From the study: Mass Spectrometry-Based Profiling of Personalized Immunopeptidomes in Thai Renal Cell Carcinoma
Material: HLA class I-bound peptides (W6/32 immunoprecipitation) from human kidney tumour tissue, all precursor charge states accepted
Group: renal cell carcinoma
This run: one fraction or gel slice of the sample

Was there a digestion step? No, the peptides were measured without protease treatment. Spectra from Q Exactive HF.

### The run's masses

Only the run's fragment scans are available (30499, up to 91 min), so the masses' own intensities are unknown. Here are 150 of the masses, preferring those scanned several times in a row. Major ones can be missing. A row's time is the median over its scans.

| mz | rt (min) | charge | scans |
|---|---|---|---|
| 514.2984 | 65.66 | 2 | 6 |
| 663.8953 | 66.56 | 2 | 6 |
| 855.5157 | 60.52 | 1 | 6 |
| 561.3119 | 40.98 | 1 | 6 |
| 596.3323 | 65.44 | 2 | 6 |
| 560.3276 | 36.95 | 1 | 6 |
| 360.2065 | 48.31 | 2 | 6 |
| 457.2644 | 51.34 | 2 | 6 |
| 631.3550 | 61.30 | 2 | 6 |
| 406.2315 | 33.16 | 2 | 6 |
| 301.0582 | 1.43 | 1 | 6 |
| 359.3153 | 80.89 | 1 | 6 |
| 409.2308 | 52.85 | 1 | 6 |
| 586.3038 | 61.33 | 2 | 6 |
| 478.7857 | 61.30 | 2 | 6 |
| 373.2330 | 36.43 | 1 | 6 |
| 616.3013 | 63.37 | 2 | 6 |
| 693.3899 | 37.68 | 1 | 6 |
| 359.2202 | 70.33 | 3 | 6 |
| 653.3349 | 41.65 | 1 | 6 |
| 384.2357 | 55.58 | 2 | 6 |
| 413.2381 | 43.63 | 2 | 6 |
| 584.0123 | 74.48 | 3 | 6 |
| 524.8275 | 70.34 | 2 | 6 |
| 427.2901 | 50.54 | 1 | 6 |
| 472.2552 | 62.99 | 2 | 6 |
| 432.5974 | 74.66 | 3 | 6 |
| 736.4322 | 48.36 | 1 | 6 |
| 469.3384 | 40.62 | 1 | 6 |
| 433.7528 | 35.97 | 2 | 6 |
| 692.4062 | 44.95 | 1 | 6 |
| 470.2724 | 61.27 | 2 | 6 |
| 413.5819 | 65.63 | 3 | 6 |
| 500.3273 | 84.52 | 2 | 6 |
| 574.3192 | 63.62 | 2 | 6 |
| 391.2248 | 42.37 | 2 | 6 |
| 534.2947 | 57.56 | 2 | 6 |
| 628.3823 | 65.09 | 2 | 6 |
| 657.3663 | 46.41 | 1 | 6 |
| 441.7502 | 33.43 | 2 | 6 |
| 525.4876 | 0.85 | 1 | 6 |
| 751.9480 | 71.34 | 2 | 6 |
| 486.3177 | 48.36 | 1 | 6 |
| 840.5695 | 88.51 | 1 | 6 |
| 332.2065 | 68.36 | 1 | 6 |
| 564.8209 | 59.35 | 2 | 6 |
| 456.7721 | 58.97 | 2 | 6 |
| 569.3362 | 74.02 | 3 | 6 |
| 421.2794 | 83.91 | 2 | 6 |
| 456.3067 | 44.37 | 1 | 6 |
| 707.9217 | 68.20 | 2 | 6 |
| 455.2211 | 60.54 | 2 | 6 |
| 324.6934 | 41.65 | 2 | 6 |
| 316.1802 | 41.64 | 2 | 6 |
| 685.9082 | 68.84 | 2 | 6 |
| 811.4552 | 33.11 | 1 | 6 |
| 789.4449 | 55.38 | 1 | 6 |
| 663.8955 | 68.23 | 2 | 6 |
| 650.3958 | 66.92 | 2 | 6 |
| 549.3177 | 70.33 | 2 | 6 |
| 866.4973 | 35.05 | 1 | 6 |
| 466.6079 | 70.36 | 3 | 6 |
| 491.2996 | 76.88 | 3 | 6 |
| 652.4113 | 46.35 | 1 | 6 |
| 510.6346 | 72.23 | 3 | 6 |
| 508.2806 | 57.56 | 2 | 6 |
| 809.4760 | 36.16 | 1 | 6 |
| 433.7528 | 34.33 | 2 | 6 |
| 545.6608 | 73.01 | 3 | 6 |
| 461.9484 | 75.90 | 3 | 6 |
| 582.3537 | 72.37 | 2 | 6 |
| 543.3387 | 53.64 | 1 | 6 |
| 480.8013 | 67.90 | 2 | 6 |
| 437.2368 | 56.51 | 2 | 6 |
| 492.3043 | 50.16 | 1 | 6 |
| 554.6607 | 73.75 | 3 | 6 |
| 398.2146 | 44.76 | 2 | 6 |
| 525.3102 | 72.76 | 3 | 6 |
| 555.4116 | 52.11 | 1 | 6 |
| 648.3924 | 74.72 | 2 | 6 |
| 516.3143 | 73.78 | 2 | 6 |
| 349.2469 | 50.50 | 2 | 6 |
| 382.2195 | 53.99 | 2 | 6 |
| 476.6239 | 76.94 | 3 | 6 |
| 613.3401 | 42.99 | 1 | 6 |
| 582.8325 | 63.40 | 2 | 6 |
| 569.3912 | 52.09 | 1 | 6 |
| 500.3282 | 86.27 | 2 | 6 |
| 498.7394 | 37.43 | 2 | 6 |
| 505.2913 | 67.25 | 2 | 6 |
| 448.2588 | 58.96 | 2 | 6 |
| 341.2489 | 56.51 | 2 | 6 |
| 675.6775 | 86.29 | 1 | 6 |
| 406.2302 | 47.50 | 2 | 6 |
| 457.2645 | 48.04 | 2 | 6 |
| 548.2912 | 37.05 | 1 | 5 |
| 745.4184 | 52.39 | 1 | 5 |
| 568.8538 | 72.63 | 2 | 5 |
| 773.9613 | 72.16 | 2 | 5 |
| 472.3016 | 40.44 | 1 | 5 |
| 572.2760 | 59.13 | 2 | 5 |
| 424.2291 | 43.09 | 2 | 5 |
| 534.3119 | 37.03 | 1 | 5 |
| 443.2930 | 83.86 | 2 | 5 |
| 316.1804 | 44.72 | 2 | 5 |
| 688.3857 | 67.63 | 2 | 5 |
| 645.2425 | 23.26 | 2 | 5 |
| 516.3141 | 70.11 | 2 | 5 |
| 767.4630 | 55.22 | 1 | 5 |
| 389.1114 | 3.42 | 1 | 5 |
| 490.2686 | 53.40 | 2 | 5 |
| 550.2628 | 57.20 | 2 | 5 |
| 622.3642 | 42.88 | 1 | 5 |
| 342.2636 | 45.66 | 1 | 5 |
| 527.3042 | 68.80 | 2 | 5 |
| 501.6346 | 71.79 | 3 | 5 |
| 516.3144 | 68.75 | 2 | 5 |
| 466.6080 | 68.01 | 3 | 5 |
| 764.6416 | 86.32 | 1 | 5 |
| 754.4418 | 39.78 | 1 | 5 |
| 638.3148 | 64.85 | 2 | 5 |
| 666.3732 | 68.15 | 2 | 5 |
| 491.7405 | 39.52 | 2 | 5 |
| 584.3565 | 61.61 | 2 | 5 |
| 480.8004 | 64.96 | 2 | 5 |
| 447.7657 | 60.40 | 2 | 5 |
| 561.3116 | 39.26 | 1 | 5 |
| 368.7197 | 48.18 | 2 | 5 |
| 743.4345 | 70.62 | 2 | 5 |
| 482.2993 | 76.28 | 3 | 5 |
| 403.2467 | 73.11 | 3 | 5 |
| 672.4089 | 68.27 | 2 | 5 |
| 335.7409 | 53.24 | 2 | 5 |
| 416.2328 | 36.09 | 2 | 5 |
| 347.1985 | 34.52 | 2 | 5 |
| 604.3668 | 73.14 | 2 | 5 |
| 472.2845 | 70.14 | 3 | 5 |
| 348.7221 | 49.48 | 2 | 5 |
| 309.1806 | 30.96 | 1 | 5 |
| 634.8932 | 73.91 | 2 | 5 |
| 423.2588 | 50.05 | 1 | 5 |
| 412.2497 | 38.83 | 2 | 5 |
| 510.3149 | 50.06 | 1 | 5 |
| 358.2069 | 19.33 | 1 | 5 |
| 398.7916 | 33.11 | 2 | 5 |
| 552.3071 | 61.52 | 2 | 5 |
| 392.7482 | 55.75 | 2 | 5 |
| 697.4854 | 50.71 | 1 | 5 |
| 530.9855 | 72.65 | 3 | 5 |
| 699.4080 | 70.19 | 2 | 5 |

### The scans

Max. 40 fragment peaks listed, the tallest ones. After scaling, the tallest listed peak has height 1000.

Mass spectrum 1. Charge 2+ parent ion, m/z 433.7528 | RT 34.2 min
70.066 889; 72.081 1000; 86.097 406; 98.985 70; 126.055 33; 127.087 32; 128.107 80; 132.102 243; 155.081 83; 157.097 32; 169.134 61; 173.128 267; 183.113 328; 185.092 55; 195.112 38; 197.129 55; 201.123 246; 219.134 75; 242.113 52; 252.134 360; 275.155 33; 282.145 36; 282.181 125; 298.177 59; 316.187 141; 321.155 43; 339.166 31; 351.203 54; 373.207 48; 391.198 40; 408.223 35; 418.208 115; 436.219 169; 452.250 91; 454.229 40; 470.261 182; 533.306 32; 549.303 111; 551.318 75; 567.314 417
Peak annotations: 132.102 [y1 +L]; 219.134 [y2 +S]; 316.187 [y3 +P]; 373.207 [y4 +G]; 470.261 [y5 +P]; 567.314 [y6 +P]; 201.123 [b2 +VT]; 551.318 [b6]; 298.177 [y3-H2O]; 452.250 [y5-H2O]; 549.303 [y6-H2O]; 183.113 [b2-H2O]; 282.181 [b3-H2O]; 533.306 [b6-H2O]; 173.128 [a2]; 127.087 [int PG-CO]; 155.081 [int PG]; 157.097 [int PS-CO]; 169.134 [int VP-CO]; 185.092 [int PS]; 195.112 [int PP]; 197.129 [int VP]; 242.113 [int GPS]; 252.134 [int PPG]; 339.166 [int PGPS]; 351.203 [int VPPG]; 436.219 [int PPGPS]; 70.066 [imm. P]; 72.081 [imm. V]; 86.097 [imm. L/I]
Sequences that fit:
- VTVPPGPSL | firm

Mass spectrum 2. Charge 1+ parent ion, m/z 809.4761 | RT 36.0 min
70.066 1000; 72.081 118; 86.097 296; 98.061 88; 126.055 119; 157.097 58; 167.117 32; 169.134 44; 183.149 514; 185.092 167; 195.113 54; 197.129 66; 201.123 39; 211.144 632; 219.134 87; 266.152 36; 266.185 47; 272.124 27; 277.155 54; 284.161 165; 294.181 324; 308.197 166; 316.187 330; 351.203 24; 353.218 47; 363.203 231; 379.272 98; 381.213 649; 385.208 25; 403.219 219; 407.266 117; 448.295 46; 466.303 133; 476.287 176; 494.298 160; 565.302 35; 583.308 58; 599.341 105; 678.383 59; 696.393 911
Peak annotations: 219.134 [y2 +SI]; 316.187 [y3 +P]; 403.219 [y4 +S]; 599.341 [y6 +PV]; 696.393 [y7 +P]; 211.144 [b2 +IP]; 308.197 [b3 +P]; 407.266 [b4 +V]; 494.298 [b5 +S]; 678.383 [b7 +PS]; 201.123 [y2-H2O]; 385.208 [y4-H2O]; 476.287 [b5-H2O]; 183.149 [a2]; 379.272 [a4]; 466.303 [a5]; 157.097 [int SP-CO]; 167.117 [int PP-CO]; 169.134 [int PV-CO]; 185.092 [int SP]; 195.113 [int PP]; 197.129 [int PV]; 266.152 [int PVS-H2O]; 272.124 [int SPS]; 284.161 [int PVS]; 294.181 [int PPV]; 381.213 [int PPVS]; 565.302 [int PPVSPS]; 70.066 [imm. P]; 72.081 [imm. V]; 86.097 [imm. L/I]
Sequences that fit:
- IPPVSPSI | firm

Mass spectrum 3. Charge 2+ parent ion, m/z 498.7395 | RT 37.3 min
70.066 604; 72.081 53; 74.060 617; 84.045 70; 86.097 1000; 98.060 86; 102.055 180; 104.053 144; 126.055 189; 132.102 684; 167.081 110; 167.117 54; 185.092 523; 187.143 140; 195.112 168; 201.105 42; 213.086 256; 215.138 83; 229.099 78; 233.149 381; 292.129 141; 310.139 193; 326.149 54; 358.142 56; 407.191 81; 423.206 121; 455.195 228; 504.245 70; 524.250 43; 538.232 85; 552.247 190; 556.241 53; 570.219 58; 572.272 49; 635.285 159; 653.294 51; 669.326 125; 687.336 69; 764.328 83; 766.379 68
Peak annotations: 132.102 [y1 +I]; 233.149 [y2 +T]; 687.336 [y6]; 213.086 [b2 +DP]; 310.139 [b3 +P]; 407.191 [b4 +P]; 504.245 [b5 +P]; 635.285 [b6 +M]; 764.328 [b7 +E]; 215.138 [y2-H2O]; 572.272 [y5-H2O]; 669.326 [y6-H2O]; 766.379 [y7-H2O]; 292.129 [b3-H2O]; 185.092 [a2]; 167.117 [int PP-CO]; 195.112 [int PP]; 201.105 [int PM-CO]; 229.099 [int PM]; 358.142 [int PME]; 423.206 [int PPPM]; 455.195 [int PPME]; 552.247 [int PPPME]; 556.241 [int PPMET]; 653.294 [int PPPMET]; 70.066 [imm. P]; 74.060 [imm. T]; 84.045 [imm. E-H2O]; 86.097 [imm. L/I]; 102.055 [imm. E]; 104.053 [imm. M]
Sequences that fit:
- DPPPPMETI | firm

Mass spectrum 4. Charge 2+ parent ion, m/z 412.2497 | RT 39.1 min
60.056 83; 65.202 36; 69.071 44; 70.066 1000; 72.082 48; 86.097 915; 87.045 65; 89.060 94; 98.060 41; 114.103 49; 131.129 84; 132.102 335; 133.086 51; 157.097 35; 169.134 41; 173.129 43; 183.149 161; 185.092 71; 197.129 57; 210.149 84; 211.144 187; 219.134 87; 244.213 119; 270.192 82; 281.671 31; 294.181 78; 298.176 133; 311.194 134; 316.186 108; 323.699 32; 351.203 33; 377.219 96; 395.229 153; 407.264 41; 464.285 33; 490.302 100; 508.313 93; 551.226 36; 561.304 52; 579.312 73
Peak annotations: 132.102 [y1 +I]; 219.134 [y2 +S]; 316.186 [y3 +P]; 211.144 [b2 +IP]; 407.264 [b4 +PV]; 508.313 [b5 +T]; 298.176 [y3-H2O]; 490.302 [b5-H2O]; 183.149 [a2]; 157.097 [int PS-CO]; 169.134 [int PV-CO]; 185.092 [int PS]; 197.129 [int PV]; 294.181 [int PPV]; 395.229 [int PPVT]; 579.312 [int PPVTPS]; 70.066 [imm. P]; 72.082 [imm. V]; 86.097 [imm. L/I]
Sequences that fit:
- IPPVTPSI | firm

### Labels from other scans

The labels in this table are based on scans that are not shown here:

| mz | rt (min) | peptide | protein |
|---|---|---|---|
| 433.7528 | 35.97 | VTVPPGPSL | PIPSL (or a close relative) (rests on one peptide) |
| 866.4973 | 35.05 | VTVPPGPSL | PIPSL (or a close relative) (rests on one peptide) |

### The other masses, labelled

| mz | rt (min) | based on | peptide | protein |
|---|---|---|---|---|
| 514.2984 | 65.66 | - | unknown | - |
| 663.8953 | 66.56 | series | likely an ethoxylated polymer, in a series with steps of C2H4O | - |
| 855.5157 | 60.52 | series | likely an ethoxylated polymer, in a series with steps of C2H4O | - |
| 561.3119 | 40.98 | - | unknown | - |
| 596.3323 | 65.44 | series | likely an ethoxylated polymer, in a series with steps of C2H4O | - |
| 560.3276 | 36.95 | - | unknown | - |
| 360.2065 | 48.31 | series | likely an ethoxylated polymer, in a series with steps of C2H4O | - |
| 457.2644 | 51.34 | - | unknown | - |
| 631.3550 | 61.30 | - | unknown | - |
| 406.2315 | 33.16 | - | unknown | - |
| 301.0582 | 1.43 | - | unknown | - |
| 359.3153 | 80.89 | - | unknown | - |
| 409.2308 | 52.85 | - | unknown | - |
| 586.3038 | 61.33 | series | likely an ethoxylated polymer, in a series with steps of C2H4O | - |
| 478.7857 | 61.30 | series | likely an ethoxylated polymer, in a series with steps of C2H4O | - |
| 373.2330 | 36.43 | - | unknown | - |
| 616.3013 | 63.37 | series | likely an ethoxylated polymer, in a series with steps of C2H4O | - |
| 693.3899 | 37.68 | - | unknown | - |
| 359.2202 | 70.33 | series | likely an ethoxylated polymer, in a series with steps of C2H4O | - |
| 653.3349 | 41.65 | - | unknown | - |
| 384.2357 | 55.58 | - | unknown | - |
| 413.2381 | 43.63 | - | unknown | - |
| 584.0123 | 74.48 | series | likely an ethoxylated polymer, in a series with steps of C2H4O | - |
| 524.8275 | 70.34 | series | likely an ethoxylated polymer, in a series with steps of C2H4O | - |
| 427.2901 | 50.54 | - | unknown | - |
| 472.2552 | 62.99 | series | likely an ethoxylated polymer, in a series with steps of C2H4O | - |
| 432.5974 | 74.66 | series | likely an ethoxylated polymer, in a series with steps of C2H4O | - |
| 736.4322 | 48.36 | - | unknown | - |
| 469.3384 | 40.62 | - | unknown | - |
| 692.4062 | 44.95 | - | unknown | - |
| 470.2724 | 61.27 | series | likely an ethoxylated polymer, in a series with steps of C2H4O | - |
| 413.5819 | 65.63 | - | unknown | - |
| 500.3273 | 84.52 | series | likely an ethoxylated polymer, in a series with steps of C2H4O | - |
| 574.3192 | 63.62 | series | likely an ethoxylated polymer, in a series with steps of C2H4O | - |
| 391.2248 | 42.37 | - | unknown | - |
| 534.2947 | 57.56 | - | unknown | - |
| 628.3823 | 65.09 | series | likely an ethoxylated polymer, in a series with steps of C2H4O | - |
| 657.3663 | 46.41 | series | likely an ethoxylated polymer, in a series with steps of C2H4O | - |
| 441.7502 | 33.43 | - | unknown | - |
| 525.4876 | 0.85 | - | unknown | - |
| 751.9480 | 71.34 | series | likely an ethoxylated polymer, in a series with steps of C2H4O | - |
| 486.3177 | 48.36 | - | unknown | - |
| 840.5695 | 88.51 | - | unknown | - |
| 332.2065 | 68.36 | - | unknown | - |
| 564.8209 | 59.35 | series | likely an ethoxylated polymer, in a series with steps of C2H4O | - |
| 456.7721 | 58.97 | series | likely an ethoxylated polymer, in a series with steps of C2H4O | - |
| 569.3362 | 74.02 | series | likely an ethoxylated polymer, in a series with steps of C2H4O | - |
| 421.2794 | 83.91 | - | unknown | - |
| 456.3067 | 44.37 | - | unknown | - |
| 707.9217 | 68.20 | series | likely an ethoxylated polymer, in a series with steps of C2H4O | - |
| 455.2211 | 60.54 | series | likely an ethoxylated polymer, in a series with steps of C2H4O | - |
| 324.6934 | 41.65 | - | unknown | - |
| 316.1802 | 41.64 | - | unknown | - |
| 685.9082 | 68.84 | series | likely an ethoxylated polymer, in a series with steps of C2H4O | - |
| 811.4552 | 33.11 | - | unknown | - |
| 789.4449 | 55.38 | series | likely an ethoxylated polymer, in a series with steps of C2H4O | - |
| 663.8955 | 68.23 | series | likely an ethoxylated polymer, in a series with steps of C2H4O | - |
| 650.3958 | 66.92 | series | likely an ethoxylated polymer, in a series with steps of C2H4O | - |
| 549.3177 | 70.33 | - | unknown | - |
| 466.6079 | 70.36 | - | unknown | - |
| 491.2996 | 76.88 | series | likely an ethoxylated polymer, in a series with steps of C2H4O | - |
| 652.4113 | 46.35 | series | likely an ethoxylated polymer, in a series with steps of C2H4O | - |
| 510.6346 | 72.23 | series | likely an ethoxylated polymer, in a series with steps of C2H4O | - |
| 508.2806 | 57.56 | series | likely an ethoxylated polymer, in a series with steps of C2H4O | - |
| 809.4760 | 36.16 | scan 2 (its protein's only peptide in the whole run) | IPPVSPSI | ARRDC3 (rests on one peptide) |
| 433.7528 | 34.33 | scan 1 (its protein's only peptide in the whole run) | VTVPPGPSL | PIPSL (or a close relative) (rests on one peptide) |
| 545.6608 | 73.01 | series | likely an ethoxylated polymer, in a series with steps of C2H4O | - |
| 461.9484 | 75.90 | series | likely an ethoxylated polymer, in a series with steps of C2H4O | - |
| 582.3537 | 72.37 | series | likely an ethoxylated polymer, in a series with steps of C2H4O | - |
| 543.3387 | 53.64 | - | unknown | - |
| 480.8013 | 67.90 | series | likely an ethoxylated polymer, in a series with steps of C2H4O | - |
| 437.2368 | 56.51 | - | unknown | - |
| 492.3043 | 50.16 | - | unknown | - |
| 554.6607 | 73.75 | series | likely an ethoxylated polymer, in a series with steps of C2H4O | - |
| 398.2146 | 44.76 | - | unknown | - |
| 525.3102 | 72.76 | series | likely an ethoxylated polymer, in a series with steps of C2H4O | - |
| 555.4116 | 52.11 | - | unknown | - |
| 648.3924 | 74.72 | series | likely an ethoxylated polymer, in a series with steps of C2H4O | - |
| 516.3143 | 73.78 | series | likely an ethoxylated polymer, in a series with steps of C2H4O | - |
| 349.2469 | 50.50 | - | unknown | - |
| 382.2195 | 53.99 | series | likely an ethoxylated polymer, in a series with steps of C2H4O | - |
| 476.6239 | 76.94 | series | likely an ethoxylated polymer, in a series with steps of C2H4O | - |
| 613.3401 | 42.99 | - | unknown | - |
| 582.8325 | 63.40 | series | likely an ethoxylated polymer, in a series with steps of C2H4O | - |
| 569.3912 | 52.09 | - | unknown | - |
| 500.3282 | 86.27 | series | likely an ethoxylated polymer, in a series with steps of C2H4O | - |
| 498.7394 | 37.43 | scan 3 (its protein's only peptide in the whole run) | DPPPPMETI | KPNA4 (rests on one peptide) |
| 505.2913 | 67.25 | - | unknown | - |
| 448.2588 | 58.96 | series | likely an ethoxylated polymer, in a series with steps of C2H4O | - |
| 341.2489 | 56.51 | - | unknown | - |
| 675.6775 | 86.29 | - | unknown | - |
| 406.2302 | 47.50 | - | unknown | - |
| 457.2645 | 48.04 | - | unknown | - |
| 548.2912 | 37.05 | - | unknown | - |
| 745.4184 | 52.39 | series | likely an ethoxylated polymer, in a series with steps of C2H4O | - |
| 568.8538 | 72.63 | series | likely an ethoxylated polymer, in a series with steps of C2H4O | - |
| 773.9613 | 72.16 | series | likely an ethoxylated polymer, in a series with steps of C2H4O | - |
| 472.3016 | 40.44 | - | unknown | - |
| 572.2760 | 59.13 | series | likely an ethoxylated polymer, in a series with steps of C2H4O | - |
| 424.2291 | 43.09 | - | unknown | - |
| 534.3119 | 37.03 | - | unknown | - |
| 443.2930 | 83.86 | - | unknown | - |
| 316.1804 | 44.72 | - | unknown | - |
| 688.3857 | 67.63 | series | likely an ethoxylated polymer, in a series with steps of C2H4O | - |
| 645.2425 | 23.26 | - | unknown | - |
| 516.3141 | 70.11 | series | likely an ethoxylated polymer, in a series with steps of C2H4O | - |
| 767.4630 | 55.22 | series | likely an ethoxylated polymer, in a series with steps of C2H4O | - |
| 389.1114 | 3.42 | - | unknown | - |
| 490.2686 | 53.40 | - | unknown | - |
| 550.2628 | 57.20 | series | likely an ethoxylated polymer, in a series with steps of C2H4O | - |
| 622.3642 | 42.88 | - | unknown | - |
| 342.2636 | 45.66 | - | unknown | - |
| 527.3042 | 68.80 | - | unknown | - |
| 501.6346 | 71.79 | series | likely an ethoxylated polymer, in a series with steps of C2H4O | - |
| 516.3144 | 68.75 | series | likely an ethoxylated polymer, in a series with steps of C2H4O | - |
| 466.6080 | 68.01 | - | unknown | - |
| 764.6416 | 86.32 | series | likely an ethoxylated polymer, in a series with steps of C2H4O | - |
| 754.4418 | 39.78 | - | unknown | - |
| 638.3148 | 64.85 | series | likely an ethoxylated polymer, in a series with steps of C2H4O | - |
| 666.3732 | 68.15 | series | likely an ethoxylated polymer, in a series with steps of C2H4O | - |
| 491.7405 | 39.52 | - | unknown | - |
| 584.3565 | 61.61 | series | likely an ethoxylated polymer, in a series with steps of C2H4O | - |
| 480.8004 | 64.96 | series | likely an ethoxylated polymer, in a series with steps of C2H4O | - |
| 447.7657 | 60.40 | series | likely an ethoxylated polymer, in a series with steps of C2H4O | - |
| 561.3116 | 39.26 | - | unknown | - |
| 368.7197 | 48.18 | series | likely an ethoxylated polymer, in a series with steps of C2H4O | - |
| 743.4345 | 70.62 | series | likely an ethoxylated polymer, in a series with steps of C2H4O | - |
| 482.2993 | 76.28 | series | likely an ethoxylated polymer, in a series with steps of C2H4O | - |
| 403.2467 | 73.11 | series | likely an ethoxylated polymer, in a series with steps of C2H4O | - |
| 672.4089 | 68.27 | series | likely an ethoxylated polymer, in a series with steps of C2H4O | - |
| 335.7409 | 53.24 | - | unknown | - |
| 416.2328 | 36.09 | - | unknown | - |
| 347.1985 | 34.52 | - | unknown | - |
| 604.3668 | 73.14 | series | likely an ethoxylated polymer, in a series with steps of C2H4O | - |
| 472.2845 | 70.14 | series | likely an ethoxylated polymer, in a series with steps of C2H4O | - |
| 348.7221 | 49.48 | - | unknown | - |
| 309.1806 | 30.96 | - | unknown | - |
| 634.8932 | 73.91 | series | likely an ethoxylated polymer, in a series with steps of C2H4O | - |
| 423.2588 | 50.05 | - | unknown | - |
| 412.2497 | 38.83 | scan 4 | IPPVTPSI | ARRDC4 |
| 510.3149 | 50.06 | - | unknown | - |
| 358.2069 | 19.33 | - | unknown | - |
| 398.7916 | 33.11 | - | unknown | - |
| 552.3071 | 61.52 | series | likely an ethoxylated polymer, in a series with steps of C2H4O | - |
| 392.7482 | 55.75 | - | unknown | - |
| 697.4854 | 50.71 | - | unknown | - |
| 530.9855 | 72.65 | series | likely an ethoxylated polymer, in a series with steps of C2H4O | - |
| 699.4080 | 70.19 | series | likely an ethoxylated polymer, in a series with steps of C2H4O | - |

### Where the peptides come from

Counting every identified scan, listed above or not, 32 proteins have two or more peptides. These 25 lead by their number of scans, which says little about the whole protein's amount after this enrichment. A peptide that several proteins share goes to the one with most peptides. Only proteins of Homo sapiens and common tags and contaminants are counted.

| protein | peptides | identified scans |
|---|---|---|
| Perilipin-2 (PLIN2, Q99541) | 3 | 13 |
| Structural maintenance of chromosomes flexible hinge domain-containing protein 1 (SMCHD1, A6NHR9) | 3 | 7 |
| Ankyrin-2 (ANK2, Q01484) | 2 | 7 |
| Transcription factor Jun (JUN, P05412) | 2 | 7 |
| Lon protease homolog 2, peroxisomal (LONP2, Q86WA8) | 2 | 6 |
| Fructose-bisphosphate aldolase A (ALDOA, P04075) | 2 | 5 |
| Neuroblast differentiation-associated protein AHNAK (AHNAK, Q09666) | 4 | 4 |
| Cytoplasmic dynein 1 heavy chain 1 (DYNC1H1, Q14204) | 3 | 4 |
| Vimentin (VIM, P08670) | 3 | 4 |
| Nesprin-2 (SYNE2, Q8WXH0) | 3 | 4 |
| Pleckstrin homology domain-containing family A member 5 (PLEKHA5, Q9HAU0) | 2 | 4 |
| CREB-binding protein (CREBBP, Q92793) | 3 | 3 |
| Collagen alpha-2(VI) chain (COL6A2, P12110) | 2 | 3 |
| Zinc finger FYVE domain-containing protein 16 (ZFYVE16, Q7Z3T8) | 2 | 3 |
| Laminin subunit beta-1 (LAMB1, P07942) | 2 | 3 |
| MICOS complex subunit MIC13 (MICOS13, Q5XKP0) | 2 | 3 |
| Talin-1 (TLN1, Q9Y490) | 2 | 3 |
| Double-stranded RNA-specific adenosine deaminase (ADAR, P55265) | 2 | 3 |
| Kelch-like ECH-associated protein 1 (KEAP1, Q14145) | 2 | 3 |
| Protein transport protein Sec23B (SEC23B, Q15437) | 2 | 3 |
| Microtubule-associated protein 4 (MAP4, P27816) | 2 | 3 |
| Actin, cytoplasmic 2 (ACTG1, P63261) (or a close relative) | 2 | 2 |
| Integrin alpha-4 (ITGA4, P13612) | 2 | 2 |
| Store-operated calcium entry-associated regulatory factor (SARAF, Q96BY9) | 2 | 2 |
| Diacylglycerol kinase zeta (DGKZ, Q13574) | 2 | 2 |